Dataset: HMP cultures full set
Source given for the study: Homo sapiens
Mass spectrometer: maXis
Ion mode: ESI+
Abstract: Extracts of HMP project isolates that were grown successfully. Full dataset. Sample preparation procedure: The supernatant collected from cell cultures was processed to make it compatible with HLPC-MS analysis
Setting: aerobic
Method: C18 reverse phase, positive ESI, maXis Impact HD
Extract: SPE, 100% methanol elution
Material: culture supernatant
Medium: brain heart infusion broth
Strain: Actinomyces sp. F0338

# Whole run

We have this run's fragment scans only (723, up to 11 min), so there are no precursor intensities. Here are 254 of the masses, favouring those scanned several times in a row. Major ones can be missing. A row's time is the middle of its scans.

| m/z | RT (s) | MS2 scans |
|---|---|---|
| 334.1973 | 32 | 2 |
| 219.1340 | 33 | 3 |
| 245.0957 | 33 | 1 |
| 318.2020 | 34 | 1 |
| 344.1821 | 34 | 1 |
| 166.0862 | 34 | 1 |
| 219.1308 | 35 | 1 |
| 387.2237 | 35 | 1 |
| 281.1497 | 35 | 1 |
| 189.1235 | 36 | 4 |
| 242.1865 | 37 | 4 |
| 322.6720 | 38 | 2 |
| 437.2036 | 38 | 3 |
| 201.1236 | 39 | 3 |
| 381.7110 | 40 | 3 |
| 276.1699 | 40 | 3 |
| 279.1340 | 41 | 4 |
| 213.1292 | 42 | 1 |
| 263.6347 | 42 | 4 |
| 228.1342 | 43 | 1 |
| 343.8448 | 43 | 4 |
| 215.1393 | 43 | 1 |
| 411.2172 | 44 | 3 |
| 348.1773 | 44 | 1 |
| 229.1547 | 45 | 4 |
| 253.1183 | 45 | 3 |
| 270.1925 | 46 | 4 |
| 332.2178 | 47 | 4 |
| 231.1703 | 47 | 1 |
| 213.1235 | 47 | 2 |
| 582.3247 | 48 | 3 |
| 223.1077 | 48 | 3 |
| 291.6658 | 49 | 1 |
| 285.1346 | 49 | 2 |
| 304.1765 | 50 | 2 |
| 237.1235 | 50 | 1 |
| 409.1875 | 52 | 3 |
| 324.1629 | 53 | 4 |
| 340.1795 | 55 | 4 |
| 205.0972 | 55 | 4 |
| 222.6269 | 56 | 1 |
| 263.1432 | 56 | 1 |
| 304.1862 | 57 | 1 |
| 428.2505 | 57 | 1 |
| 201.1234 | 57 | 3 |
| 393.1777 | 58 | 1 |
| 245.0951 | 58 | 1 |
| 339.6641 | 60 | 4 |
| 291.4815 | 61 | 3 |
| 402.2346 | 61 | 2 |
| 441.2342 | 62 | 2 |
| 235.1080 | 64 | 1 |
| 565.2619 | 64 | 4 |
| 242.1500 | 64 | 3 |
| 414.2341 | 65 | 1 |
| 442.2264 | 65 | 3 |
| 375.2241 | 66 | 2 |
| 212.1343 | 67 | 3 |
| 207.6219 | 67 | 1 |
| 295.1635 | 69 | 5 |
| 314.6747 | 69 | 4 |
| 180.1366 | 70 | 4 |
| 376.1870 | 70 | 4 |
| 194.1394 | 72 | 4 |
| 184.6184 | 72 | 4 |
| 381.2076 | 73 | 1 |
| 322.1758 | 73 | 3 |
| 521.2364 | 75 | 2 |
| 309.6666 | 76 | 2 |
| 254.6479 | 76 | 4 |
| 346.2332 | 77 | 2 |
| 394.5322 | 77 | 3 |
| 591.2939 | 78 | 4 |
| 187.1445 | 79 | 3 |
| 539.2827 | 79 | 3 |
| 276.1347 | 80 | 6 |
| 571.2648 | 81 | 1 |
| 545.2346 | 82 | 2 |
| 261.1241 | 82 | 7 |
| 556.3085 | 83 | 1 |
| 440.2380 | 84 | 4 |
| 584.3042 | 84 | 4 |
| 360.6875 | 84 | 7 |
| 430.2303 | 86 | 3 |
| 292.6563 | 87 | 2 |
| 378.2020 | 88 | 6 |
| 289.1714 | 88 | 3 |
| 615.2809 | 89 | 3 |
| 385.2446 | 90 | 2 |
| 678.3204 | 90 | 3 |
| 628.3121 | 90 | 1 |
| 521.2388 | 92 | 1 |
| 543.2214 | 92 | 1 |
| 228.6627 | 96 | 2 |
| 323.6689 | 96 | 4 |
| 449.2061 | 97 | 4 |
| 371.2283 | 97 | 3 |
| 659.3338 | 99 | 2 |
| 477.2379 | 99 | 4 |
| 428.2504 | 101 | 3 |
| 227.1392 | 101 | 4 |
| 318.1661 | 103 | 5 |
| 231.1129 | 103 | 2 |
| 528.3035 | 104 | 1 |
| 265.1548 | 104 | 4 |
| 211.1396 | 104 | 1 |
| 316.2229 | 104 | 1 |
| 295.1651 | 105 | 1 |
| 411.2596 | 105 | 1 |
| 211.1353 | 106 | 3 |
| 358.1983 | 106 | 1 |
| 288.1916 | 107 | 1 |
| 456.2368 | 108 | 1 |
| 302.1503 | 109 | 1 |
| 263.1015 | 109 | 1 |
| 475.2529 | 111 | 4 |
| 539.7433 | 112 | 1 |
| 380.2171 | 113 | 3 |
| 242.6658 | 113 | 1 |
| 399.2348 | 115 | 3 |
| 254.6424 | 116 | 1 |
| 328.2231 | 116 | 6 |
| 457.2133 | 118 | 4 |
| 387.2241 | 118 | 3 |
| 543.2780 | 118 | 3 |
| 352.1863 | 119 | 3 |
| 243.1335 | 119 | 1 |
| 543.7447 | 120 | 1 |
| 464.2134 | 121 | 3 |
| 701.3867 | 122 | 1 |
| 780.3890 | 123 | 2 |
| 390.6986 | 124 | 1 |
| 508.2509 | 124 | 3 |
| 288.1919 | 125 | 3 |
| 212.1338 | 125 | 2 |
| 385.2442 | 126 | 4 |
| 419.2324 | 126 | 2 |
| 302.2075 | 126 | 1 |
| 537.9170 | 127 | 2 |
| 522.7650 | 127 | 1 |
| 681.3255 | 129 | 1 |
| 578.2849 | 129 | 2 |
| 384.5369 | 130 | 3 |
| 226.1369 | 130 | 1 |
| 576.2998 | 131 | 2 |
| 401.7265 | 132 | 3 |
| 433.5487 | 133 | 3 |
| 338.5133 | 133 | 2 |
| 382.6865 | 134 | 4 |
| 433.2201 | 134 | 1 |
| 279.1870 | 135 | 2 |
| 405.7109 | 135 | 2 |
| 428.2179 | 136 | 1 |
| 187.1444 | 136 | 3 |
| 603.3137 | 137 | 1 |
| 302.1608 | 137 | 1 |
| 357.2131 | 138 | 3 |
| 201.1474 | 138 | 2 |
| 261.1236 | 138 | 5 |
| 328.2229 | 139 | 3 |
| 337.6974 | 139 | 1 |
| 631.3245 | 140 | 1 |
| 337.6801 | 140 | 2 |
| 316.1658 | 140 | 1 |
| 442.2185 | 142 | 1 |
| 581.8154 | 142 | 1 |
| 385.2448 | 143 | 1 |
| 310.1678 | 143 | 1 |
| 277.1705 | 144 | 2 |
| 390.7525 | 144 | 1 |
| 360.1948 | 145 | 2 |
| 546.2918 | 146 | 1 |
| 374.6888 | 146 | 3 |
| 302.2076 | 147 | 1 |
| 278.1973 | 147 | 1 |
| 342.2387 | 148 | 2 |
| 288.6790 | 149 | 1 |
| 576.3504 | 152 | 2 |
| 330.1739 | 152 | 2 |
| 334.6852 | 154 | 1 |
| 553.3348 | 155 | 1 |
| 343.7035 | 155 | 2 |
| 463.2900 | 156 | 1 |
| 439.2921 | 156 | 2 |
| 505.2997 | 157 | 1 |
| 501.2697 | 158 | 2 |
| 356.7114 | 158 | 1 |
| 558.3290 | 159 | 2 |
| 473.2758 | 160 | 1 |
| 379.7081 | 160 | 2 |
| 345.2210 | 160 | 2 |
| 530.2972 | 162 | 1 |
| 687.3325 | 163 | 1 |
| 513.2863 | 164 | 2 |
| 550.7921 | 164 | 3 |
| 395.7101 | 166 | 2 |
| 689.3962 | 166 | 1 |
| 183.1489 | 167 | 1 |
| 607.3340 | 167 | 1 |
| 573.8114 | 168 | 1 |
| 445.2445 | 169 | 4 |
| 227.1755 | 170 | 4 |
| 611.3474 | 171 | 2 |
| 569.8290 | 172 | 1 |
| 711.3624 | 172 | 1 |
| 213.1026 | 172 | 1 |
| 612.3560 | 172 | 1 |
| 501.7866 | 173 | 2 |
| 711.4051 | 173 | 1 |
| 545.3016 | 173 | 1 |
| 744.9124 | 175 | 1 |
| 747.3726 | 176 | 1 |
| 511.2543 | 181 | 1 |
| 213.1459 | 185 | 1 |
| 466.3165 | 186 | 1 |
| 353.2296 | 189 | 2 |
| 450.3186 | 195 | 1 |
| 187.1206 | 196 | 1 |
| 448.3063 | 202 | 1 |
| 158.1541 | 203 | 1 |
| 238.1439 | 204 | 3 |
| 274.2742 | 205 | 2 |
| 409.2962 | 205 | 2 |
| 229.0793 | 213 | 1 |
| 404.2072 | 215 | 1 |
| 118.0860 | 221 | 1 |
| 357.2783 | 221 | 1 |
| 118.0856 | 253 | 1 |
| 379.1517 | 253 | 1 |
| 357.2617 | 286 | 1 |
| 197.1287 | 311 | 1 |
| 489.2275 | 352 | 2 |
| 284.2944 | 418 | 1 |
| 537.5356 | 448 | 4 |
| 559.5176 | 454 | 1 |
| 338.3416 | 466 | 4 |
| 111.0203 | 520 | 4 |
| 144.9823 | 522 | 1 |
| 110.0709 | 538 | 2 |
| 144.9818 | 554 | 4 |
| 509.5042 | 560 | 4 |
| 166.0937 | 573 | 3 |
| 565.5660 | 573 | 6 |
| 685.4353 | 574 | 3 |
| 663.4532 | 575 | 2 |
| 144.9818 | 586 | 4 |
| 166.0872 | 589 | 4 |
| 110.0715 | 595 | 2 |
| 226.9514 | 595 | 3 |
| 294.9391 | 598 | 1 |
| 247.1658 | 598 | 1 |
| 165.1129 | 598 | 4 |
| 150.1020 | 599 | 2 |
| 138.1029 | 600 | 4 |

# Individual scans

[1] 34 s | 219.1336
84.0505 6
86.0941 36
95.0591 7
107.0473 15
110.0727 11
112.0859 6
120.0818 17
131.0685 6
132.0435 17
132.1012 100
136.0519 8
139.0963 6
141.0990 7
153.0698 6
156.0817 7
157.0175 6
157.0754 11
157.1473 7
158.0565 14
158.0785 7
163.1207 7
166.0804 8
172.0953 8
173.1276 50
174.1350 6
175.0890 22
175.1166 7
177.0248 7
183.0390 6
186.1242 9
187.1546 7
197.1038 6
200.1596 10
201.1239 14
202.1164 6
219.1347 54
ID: Losses from the precursor: CH2O2 to 173.1276. [M+H]+ of C9H18N2O4; a weak lead is Serylleucine, CC(C)CC(NC(=O)C(N)CO)C(=O)O or something close to it. Class: Carboxylic acids and derivatives. A better scan would help confirm this.
Candidates for C9H18N2O4 [M+H]+, with the chance of each: Serylleucine, CC(C)CC(NC(=O)C(N)CO)C(=O)O: 0.21; Ser-Ile, CCC(C)C(NC(=O)C(N)CO)C(=O)O: 0.03; other: 0.76

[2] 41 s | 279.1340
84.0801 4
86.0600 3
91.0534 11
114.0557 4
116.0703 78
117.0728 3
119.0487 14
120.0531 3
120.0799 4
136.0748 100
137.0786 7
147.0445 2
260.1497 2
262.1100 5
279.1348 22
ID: Level 2: tyrosyl-proline | C14H18N2O4 | [M+H]+ | C(N)(Cc1ccc(O)cc1)C(=O)N1CCCC1C(=O)O. Compound class: Organic acids and derivatives / Carboxylic acids and derivatives.

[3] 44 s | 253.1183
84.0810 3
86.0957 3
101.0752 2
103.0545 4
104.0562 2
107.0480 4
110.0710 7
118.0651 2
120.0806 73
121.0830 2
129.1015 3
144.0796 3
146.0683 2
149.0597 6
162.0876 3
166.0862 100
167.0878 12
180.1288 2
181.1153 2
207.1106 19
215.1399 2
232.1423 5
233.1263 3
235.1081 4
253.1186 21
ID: [M+H]+ of C12H16N2O4. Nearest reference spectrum Ser-phe, NC(CO)C(=O)NC(Cc1ccccc1)C(=O)O; the fit is partial, so an isomer is as likely. (Organic acids and derivatives / Carboxylic acids and derivatives)

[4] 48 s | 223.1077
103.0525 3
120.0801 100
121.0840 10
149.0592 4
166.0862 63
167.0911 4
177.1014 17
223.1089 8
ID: C11H14N2O3, seen as [M+H]+. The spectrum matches Glycyl-L-phenylalanine, NCC(=O)NC(Cc1ccccc1)C(=O)O (MSI level 2). (Organic acids and derivatives / Carboxylic acids and derivatives)

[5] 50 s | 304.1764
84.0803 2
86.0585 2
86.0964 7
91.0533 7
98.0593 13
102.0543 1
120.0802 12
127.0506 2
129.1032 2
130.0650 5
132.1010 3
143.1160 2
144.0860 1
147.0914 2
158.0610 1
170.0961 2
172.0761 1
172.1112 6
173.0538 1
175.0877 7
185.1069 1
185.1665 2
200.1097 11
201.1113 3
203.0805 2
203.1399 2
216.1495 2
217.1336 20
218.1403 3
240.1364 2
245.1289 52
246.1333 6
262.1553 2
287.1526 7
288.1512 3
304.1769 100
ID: [M+H]+ of C15H21N5O2; probably N=C(N)NCCCC1NC(=O)C(Cc2ccccc2)NC1=O or a near isomer. Class: Carboxylic acids and derivatives.

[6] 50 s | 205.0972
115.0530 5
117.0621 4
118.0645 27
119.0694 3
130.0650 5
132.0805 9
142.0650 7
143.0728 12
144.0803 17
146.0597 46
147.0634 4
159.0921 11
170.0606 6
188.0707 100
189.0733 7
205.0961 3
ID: Neutral formula C11H12N2O2 ([M+H]+); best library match Tryptophan, SMILES NC(Cc1c[nH]c2ccccc12)C(=O)O. Regioisomers cannot be ruled out by MS2. (Organoheterocyclic compounds > Indoles and derivatives)

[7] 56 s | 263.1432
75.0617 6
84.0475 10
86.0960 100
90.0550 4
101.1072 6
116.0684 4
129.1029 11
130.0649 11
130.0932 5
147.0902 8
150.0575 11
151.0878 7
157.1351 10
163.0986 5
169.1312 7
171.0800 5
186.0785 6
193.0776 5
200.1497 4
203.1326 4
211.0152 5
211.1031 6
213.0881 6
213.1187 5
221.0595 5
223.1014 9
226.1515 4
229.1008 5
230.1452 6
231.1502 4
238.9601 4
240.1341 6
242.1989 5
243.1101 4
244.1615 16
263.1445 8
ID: [M+H]+ of C11H22N2O3S; a weak lead is H-Ile-Met-OH, CCC(C)C(N)C(=O)NC(CCSC)C(=O)O or something close to it. Class: Carboxylic acids and derivatives. A better scan would help confirm this.
Candidates for C11H22N2O3S [M+H]+, with the chance of each: H-Ile-Met-OH, CCC(C)C(N)C(=O)NC(CCSC)C(=O)O: 0.18; Leu-met, CSCCC(NC(=O)C(N)CC(C)C)C(=O)O: 0.03; other: 0.79

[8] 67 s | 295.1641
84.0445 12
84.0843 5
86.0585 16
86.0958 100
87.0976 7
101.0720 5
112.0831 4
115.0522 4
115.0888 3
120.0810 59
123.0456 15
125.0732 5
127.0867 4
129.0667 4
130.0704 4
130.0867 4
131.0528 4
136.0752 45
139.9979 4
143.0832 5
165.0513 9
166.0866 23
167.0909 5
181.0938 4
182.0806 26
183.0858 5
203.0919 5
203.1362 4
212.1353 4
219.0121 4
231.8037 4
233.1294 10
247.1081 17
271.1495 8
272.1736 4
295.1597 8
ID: [M+H]+ of C15H22N2O4; probably H-Leu-Tyr-OH, CC(C)CC(N)C(=O)NC(Cc1ccc(O)cc1)C(=O)O or a near isomer. Class: Carboxylic acids and derivatives. A better scan would help confirm this.
Candidates for C15H22N2O4 [M+H]+, with the chance of each: H-Leu-Tyr-OH, CC(C)CC(N)C(=O)NC(Cc1ccc(O)cc1)C(=O)O: 0.46; Ile-Tyr, CCC(C)C(N)C(=O)NC(Cc1ccc(O)cc1)C(=O)O: 0.07; other: 0.47

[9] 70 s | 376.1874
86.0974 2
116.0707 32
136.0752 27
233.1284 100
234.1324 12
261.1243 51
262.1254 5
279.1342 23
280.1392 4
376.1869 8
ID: [M+H]+ of C19H25N3O5; probably Pro-Tyr-Pro, O=C(NC(Cc1ccc(O)cc1)C(=O)N1CCCC1C(=O)O)C1CCCN1 or a near isomer.

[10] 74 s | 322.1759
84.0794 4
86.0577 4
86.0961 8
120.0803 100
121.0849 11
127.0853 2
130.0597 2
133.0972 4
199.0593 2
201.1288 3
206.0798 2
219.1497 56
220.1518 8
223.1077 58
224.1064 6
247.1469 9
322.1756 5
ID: [M+H]+ of C16H23N3O4; probably Val-Phe-Gly, CC(C)C(N)C(=O)NC(Cc1ccccc1)C(=O)NCC(=O)O or a near isomer. Class: Polypeptides.

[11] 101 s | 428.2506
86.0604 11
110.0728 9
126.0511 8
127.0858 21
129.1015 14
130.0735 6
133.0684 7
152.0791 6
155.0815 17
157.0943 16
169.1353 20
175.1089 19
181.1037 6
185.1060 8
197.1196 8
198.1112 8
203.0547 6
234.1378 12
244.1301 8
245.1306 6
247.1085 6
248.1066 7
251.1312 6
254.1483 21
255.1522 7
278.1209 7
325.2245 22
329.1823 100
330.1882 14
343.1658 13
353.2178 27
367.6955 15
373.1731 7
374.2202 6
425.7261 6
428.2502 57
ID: Losses from the precursor: C2H5NO2 to 353.2178. [M+H]+ of C19H33N5O6; probably CC(C)C(N)C(=O)N1CCCC1C(=O)NCC(=O)NC(C(=O)NCC(=O)O)C(C)C or a near isomer.

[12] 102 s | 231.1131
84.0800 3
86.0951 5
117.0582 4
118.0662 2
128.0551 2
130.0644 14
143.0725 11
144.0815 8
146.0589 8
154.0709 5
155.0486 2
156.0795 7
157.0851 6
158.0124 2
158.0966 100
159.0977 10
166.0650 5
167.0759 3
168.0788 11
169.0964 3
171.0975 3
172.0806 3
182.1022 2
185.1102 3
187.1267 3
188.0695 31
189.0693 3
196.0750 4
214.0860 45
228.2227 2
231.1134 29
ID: Level 3: C13H14N2O2 | [M+H]+ | Tetrahydroharman-3-carboxylic acid or isomer | CC1NC(C(=O)O)Cc2c1[nH]c1ccccc21. Class: Alkaloids and derivatives / Harmala alkaloids.

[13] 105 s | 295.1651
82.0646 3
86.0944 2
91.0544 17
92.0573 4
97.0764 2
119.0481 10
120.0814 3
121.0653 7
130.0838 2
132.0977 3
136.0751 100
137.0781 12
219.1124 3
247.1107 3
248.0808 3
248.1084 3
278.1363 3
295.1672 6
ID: [M+H]+ of C15H22N2O4: H-Tyr-Leu-OH, CC(C)CC(NC(=O)C(N)Cc1ccc(O)cc1)C(=O)O, or an isomer much like it. Class: Carboxylic acids and derivatives.
Candidates for C15H22N2O4 [M+H]+, with the chance of each: H-Tyr-Leu-OH, CC(C)CC(NC(=O)C(N)Cc1ccc(O)cc1)C(=O)O: 0.39; H-Tyr-Ile-OH, CCC(C)C(NC(=O)C(N)Cc1ccc(O)cc1)C(=O)O: 0.09; other: 0.52

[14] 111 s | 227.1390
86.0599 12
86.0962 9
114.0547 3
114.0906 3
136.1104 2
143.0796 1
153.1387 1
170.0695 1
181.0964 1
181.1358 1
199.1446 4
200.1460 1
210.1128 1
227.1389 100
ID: Neutral formula C11H18N2O3 ([M+H]+); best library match cyclo(L-Leu-L-4-Hyp), SMILES CC(C)CC1NC(=O)C2CC(O)CN2C1=O. Isomers are not excluded. Compound class: Carboxylic acids and derivatives.

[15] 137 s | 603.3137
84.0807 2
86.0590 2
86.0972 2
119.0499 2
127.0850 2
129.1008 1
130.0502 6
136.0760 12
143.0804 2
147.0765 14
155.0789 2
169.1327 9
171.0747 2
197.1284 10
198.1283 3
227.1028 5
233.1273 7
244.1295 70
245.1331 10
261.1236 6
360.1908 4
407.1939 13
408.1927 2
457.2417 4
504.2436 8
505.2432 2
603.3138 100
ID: [M+H]+ of C29H42N6O8; probably CC(C)C(N)C(=O)N1CCCC1C(=O)NC(Cc1ccc(O)cc1)C(=O)N1CCCC1C(=O)NC(CCC(N)=O)C(=O)O or a near isomer. Class: Polypeptides.

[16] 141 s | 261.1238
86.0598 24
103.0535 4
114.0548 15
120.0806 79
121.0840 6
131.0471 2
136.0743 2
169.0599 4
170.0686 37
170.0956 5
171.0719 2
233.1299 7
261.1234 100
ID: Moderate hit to cyclo(Phe-4-Hyp), O=C1NC(Cc2ccccc2)C(=O)N2CC(O)CC12; C14H16N2O3 as [M+H]+. The formula is firmer than the structure. (Organic acids and derivatives / Carboxylic acids and derivatives)

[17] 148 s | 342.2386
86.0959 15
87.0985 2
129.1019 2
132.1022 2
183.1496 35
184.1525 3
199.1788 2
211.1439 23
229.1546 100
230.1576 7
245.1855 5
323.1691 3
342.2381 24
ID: diprotin A, C17H31N3O4, [M+H]+, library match (level 2). SMILES CCC(C)C(N)C(=O)N1CCCC1C(=O)NC(C(=O)O)C(C)CC Stereochemistry is not determined. Compound class: Organic acids and derivatives > Carboxylic acids and derivatives.

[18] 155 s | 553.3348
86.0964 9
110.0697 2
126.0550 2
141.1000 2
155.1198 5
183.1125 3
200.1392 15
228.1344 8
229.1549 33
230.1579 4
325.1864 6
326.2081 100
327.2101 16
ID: [M+H]+ of C26H44N6O7; a weak lead is CCC(C)C(NC(=O)C(N)CC(N)=O)C(=O)N1CCCC1C(=O)N1CCCC1C(=O)NC(CC(C)C)C(=O)O or something close to it. Class: Polypeptides.

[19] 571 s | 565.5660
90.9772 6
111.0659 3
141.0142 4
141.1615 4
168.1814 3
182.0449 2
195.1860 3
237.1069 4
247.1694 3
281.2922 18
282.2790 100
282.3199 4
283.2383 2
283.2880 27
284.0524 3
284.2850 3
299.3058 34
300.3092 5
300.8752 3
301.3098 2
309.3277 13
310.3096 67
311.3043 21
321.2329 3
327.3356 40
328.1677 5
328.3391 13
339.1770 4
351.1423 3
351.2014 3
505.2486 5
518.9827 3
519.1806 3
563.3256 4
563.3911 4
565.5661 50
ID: [M+H]+ of C36H72N2O2; probably N-[2-(hexadecanoylamino)ethyl]octadecanamide, CCCCCCCCCCCCCCCCCC(=O)NCCNC(=O)CCCCCCCCCCCCCCC or a near isomer. Class: Fatty Acyls. A better scan would help confirm this.

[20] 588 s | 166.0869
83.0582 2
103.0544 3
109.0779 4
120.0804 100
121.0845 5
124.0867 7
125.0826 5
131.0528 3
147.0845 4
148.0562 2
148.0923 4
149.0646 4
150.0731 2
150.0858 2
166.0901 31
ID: [M+H]+ of C9H11NO2, probably Phenylalanine, NC(Cc1ccccc1)C(=O)O. Class: Carboxylic acids and derivatives.
Candidates for C9H11NO2 [M+H]+, with the chance of each: Phenylalanine, NC(Cc1ccccc1)C(=O)O: 0.87; other: 0.13

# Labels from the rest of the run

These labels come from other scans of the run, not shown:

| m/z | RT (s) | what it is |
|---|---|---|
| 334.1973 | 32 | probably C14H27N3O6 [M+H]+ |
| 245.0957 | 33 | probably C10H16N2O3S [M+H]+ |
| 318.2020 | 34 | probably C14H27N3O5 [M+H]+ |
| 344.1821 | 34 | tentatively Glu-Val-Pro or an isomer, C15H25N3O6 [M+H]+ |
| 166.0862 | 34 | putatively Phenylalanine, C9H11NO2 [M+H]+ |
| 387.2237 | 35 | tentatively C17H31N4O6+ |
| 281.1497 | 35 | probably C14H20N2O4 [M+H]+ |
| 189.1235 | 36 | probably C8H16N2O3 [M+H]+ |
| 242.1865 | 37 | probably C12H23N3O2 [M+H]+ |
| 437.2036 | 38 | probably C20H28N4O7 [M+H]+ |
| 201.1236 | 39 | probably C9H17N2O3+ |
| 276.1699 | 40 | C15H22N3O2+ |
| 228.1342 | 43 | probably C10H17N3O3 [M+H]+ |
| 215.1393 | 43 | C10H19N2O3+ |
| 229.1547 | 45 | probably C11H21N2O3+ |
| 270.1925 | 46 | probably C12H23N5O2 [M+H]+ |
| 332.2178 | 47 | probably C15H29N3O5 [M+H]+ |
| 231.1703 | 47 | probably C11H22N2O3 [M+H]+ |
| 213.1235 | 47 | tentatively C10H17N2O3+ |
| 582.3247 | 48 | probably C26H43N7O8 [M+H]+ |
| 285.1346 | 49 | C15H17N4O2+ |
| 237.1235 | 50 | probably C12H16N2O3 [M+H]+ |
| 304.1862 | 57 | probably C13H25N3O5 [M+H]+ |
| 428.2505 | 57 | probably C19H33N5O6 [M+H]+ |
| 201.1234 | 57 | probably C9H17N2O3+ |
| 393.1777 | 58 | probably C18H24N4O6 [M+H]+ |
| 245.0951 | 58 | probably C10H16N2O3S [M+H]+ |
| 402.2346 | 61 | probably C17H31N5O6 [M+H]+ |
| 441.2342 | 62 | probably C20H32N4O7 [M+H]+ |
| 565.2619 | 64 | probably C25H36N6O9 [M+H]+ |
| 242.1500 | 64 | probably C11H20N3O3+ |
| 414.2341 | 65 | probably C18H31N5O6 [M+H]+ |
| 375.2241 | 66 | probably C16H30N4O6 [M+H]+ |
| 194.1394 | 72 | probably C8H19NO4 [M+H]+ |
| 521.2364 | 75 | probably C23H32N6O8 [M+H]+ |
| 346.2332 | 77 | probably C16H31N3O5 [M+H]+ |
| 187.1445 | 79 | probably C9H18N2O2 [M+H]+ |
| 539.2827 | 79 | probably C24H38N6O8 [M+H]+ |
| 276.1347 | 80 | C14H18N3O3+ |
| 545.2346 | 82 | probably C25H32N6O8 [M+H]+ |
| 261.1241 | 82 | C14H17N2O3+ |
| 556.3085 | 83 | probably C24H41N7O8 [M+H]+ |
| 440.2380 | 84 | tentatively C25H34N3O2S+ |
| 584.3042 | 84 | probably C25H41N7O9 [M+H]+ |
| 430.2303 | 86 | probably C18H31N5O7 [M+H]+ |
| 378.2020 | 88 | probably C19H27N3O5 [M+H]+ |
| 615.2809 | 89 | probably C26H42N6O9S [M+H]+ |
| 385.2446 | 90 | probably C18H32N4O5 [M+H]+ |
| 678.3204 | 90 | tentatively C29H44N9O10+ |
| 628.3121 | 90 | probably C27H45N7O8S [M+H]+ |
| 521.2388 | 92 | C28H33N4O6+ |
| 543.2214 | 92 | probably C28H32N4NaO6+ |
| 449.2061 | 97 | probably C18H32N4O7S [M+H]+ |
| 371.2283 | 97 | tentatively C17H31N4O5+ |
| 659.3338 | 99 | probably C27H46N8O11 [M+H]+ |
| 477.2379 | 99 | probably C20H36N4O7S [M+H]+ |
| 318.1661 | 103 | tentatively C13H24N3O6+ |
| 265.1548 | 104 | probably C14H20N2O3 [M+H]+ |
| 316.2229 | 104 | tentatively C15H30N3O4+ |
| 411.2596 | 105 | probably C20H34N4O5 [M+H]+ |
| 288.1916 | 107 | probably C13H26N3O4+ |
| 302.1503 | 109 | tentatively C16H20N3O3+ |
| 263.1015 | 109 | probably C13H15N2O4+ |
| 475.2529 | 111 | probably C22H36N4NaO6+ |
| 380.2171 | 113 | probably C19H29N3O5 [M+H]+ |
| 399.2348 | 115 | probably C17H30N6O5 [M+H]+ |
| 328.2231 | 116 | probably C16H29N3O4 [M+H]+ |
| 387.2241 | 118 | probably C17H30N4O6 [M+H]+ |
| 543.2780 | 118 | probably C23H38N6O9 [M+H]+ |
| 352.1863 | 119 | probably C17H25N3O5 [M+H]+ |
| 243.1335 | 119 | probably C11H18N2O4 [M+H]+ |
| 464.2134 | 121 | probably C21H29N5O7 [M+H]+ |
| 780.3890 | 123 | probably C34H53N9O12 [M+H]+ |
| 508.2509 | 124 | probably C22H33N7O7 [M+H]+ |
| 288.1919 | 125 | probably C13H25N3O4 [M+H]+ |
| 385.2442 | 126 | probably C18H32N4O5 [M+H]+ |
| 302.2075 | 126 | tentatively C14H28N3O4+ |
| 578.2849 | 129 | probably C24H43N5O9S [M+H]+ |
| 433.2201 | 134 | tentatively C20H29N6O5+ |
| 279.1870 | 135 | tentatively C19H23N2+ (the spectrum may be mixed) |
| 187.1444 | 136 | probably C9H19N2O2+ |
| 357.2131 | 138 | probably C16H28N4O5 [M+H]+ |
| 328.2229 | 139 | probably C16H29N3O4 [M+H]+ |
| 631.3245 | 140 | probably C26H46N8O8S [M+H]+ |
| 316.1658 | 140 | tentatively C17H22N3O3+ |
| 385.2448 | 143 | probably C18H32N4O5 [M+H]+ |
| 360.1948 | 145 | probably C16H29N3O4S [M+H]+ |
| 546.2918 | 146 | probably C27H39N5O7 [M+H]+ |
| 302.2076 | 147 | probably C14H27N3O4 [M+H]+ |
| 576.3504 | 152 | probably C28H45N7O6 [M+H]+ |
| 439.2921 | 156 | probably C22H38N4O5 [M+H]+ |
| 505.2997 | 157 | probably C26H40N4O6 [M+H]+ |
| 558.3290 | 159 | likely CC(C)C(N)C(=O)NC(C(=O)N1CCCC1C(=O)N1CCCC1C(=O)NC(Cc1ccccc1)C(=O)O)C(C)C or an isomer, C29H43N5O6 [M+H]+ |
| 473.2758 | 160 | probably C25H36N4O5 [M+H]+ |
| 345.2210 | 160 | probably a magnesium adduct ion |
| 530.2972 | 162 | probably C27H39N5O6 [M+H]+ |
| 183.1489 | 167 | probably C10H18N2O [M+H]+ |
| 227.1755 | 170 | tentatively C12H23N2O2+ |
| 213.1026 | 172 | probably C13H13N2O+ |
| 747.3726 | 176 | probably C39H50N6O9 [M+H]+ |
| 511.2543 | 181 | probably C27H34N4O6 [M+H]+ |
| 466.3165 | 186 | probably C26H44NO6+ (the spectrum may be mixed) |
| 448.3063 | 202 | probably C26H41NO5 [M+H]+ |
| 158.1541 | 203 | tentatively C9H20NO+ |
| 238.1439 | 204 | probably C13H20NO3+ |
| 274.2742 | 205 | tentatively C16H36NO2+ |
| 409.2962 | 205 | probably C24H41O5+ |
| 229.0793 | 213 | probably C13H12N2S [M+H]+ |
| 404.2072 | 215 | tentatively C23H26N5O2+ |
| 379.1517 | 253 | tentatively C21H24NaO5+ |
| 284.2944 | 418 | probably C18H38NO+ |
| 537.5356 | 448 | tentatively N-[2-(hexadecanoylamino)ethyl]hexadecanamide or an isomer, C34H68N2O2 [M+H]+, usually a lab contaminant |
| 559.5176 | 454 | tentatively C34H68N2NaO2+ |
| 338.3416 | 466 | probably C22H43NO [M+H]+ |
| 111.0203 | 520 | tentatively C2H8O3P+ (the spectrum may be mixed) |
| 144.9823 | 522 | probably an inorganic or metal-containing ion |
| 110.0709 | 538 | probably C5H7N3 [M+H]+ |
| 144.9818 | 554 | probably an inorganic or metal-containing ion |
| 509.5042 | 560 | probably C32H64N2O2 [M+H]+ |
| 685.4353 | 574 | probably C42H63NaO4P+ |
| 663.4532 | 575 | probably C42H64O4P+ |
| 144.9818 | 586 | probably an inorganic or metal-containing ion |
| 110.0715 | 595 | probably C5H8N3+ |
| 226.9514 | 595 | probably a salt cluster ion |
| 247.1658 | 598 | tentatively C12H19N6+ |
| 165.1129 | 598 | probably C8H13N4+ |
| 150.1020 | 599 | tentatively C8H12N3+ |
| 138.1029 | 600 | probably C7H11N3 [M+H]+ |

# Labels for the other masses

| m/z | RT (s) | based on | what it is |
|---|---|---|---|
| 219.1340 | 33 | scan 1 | tentatively Serylleucine or an isomer, C9H18N2O4 [M+H]+ |
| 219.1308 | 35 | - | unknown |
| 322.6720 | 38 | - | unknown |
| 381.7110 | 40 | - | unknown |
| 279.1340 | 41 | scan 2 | putatively tyrosyl-proline, C14H18N2O4 [M+H]+ |
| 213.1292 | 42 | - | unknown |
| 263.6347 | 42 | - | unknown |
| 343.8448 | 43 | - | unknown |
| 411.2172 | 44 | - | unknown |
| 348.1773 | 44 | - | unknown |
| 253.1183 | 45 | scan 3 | tentatively Ser-phe or an isomer, C12H16N2O4 [M+H]+ |
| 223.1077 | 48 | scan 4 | putatively Glycyl-L-phenylalanine, C11H14N2O3 [M+H]+ |
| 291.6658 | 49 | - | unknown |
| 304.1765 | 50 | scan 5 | likely N=C(N)NCCCC1NC(=O)C(Cc2ccccc2)NC1=O or an isomer, C15H21N5O2 [M+H]+ |
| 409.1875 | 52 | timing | probably [2M+H]+ of the molecule that gives 205.0972 (putatively Tryptophan) |
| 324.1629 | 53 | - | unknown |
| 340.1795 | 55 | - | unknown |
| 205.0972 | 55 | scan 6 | putatively Tryptophan, C11H12N2O2 [M+H]+ |
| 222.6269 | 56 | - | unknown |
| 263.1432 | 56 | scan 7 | tentatively H-Ile-Met-OH or an isomer, C11H22N2O3S [M+H]+ |
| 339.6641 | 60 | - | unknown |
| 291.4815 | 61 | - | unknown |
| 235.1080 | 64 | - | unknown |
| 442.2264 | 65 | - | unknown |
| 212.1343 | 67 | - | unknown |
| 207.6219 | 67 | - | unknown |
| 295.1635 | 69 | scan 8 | likely H-Leu-Tyr-OH or an isomer, C15H22N2O4 [M+H]+ |
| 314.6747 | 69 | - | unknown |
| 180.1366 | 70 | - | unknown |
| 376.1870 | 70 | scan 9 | likely Pro-Tyr-Pro or an isomer, C19H25N3O5 [M+H]+ |
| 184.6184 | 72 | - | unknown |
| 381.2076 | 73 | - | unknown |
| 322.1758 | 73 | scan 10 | likely Val-Phe-Gly or an isomer, C16H23N3O4 [M+H]+ |
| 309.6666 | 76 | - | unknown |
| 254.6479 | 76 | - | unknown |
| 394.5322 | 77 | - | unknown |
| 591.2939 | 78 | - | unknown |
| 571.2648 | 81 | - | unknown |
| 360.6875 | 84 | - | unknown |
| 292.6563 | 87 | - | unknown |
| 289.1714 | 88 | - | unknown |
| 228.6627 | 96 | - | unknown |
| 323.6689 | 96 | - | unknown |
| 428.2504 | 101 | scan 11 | likely CC(C)C(N)C(=O)N1CCCC1C(=O)NCC(=O)NC(C(=O)NCC(=O)O)C(C)C or an isomer, C19H33N5O6 [M+H]+ |
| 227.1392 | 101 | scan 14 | putatively cyclo(L-Leu-L-4-Hyp) or an isomer, C11H18N2O3 [M+H]+ |
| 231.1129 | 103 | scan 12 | tentatively Tetrahydroharman-3-carboxylic acid or an isomer, C13H14N2O2 [M+H]+ |
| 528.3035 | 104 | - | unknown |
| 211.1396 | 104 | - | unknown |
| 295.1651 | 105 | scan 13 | H-Tyr-Leu-OH or an isomer, C15H22N2O4 [M+H]+ |
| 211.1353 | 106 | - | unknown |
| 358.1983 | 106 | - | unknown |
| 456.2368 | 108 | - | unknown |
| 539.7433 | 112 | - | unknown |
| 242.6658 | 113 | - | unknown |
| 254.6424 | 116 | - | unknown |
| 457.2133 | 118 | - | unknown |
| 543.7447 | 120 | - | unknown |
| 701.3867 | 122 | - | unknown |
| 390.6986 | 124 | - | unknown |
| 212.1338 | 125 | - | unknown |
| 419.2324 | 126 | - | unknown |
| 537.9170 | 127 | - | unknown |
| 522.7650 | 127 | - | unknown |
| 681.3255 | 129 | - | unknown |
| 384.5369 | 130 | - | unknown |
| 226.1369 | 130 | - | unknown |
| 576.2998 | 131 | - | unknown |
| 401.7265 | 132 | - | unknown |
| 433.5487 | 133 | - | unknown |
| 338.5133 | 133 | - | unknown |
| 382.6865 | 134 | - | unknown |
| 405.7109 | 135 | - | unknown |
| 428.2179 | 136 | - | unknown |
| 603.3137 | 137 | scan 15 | likely CC(C)C(N)C(=O)N1CCCC1C(=O)NC(Cc1ccc(O)cc1)C(=O)N1CCCC1C(=O)NC(CCC(N)=O)C(=O)O or an isomer, C29H42N6O8 [M+H]+ |
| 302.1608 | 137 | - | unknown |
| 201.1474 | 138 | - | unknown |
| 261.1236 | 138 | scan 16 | tentatively cyclo(Phe-4-Hyp) or an isomer, C14H16N2O3 [M+H]+ |
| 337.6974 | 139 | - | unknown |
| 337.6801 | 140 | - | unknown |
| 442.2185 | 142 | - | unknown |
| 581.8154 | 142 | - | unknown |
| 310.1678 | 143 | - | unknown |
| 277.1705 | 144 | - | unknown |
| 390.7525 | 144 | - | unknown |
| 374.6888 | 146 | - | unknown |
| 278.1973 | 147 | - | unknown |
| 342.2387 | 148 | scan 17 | putatively diprotin A or an isomer, C17H31N3O4 [M+H]+ |
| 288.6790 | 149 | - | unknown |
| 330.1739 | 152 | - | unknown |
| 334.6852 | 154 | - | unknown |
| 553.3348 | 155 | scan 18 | tentatively CCC(C)C(NC(=O)C(N)CC(N)=O)C(=O)N1CCCC1C(=O)N1CCCC1C(=O)NC(CC(C)C)C(=O)O or an isomer, C26H44N6O7 [M+H]+ |
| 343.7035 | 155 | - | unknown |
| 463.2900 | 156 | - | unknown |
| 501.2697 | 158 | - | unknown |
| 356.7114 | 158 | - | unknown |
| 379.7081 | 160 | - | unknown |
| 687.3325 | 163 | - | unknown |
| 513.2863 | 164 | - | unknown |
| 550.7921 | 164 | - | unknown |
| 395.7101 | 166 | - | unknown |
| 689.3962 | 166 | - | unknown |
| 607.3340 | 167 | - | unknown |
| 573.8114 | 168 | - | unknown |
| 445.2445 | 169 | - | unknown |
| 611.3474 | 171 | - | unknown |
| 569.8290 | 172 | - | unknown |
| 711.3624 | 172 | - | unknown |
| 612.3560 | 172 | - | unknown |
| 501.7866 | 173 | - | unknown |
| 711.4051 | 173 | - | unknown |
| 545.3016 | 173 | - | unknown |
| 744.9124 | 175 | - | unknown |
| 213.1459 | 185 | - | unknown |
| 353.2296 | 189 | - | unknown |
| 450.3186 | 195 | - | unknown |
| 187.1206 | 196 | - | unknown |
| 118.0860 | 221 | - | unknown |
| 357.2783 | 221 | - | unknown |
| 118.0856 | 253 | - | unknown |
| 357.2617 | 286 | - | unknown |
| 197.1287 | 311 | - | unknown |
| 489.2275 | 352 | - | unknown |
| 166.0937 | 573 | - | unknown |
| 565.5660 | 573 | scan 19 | likely N-[2-(hexadecanoylamino)ethyl]octadecanamide or an isomer, C36H72N2O2 [M+H]+, usually a lab contaminant |
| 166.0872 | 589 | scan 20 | likely Phenylalanine, C9H11NO2 [M+H]+ |
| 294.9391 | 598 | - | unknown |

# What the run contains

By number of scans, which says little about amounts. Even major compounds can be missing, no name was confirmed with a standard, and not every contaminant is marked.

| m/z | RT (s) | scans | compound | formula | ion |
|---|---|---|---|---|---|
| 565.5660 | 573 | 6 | likely N-[2-(hexadecanoylamino)ethyl]octadecanamide or an isomer, usually a lab contaminant | C36H72N2O2 | [M+H]+ |
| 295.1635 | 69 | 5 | likely H-Leu-Tyr-OH or an isomer | C15H22N2O4 | [M+H]+ |
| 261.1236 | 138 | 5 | tentatively cyclo(Phe-4-Hyp) or an isomer | C14H16N2O3 | [M+H]+ |
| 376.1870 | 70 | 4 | likely Pro-Tyr-Pro or an isomer | C19H25N3O5 | [M+H]+ |
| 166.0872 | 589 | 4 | likely Phenylalanine | C9H11NO2 | [M+H]+ |
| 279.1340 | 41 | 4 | putatively tyrosyl-proline | C14H18N2O4 | [M+H]+ |
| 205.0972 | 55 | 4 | putatively Tryptophan | C11H12N2O2 | [M+H]+ |
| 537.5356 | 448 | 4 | tentatively N-[2-(hexadecanoylamino)ethyl]hexadecanamide or an isomer, usually a lab contaminant | C34H68N2O2 | [M+H]+ |
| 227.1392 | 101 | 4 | putatively cyclo(L-Leu-L-4-Hyp) or an isomer | C11H18N2O3 | [M+H]+ |
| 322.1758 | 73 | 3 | likely Val-Phe-Gly or an isomer | C16H23N3O4 | [M+H]+ |
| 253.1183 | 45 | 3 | tentatively Ser-phe or an isomer | C12H16N2O4 | [M+H]+ |
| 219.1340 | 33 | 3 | tentatively Serylleucine or an isomer | C9H18N2O4 | [M+H]+ |
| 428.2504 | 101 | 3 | likely CC(C)C(N)C(=O)N1CCCC1C(=O)NCC(=O)NC(C(=O)NCC(=O)O)C(C)C or an isomer | C19H33N5O6 | [M+H]+ |
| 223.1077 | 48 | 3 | putatively Glycyl-L-phenylalanine | C11H14N2O3 | [M+H]+ |
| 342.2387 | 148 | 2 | putatively diprotin A or an isomer | C17H31N3O4 | [M+H]+ |
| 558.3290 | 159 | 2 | likely CC(C)C(N)C(=O)NC(C(=O)N1CCCC1C(=O)N1CCCC1C(=O)NC(Cc1ccccc1)C(=O)O)C(C)C or an isomer | C29H43N5O6 | [M+H]+ |
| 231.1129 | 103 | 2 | tentatively Tetrahydroharman-3-carboxylic acid or an isomer | C13H14N2O2 | [M+H]+ |
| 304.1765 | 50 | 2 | likely N=C(N)NCCCC1NC(=O)C(Cc2ccccc2)NC1=O or an isomer | C15H21N5O2 | [M+H]+ |
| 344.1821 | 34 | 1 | tentatively Glu-Val-Pro or an isomer | C15H25N3O6 | [M+H]+ |
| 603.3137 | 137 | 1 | likely CC(C)C(N)C(=O)N1CCCC1C(=O)NC(Cc1ccc(O)cc1)C(=O)N1CCCC1C(=O)NC(CCC(N)=O)C(=O)O or an isomer | C29H42N6O8 | [M+H]+ |
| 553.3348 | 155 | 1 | tentatively CCC(C)C(NC(=O)C(N)CC(N)=O)C(=O)N1CCCC1C(=O)N1CCCC1C(=O)NC(CC(C)C)C(=O)O or an isomer | C26H44N6O7 | [M+H]+ |
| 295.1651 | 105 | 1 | H-Tyr-Leu-OH or an isomer | C15H22N2O4 | [M+H]+ |
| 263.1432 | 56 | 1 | tentatively H-Ile-Met-OH or an isomer | C11H22N2O3S | [M+H]+ |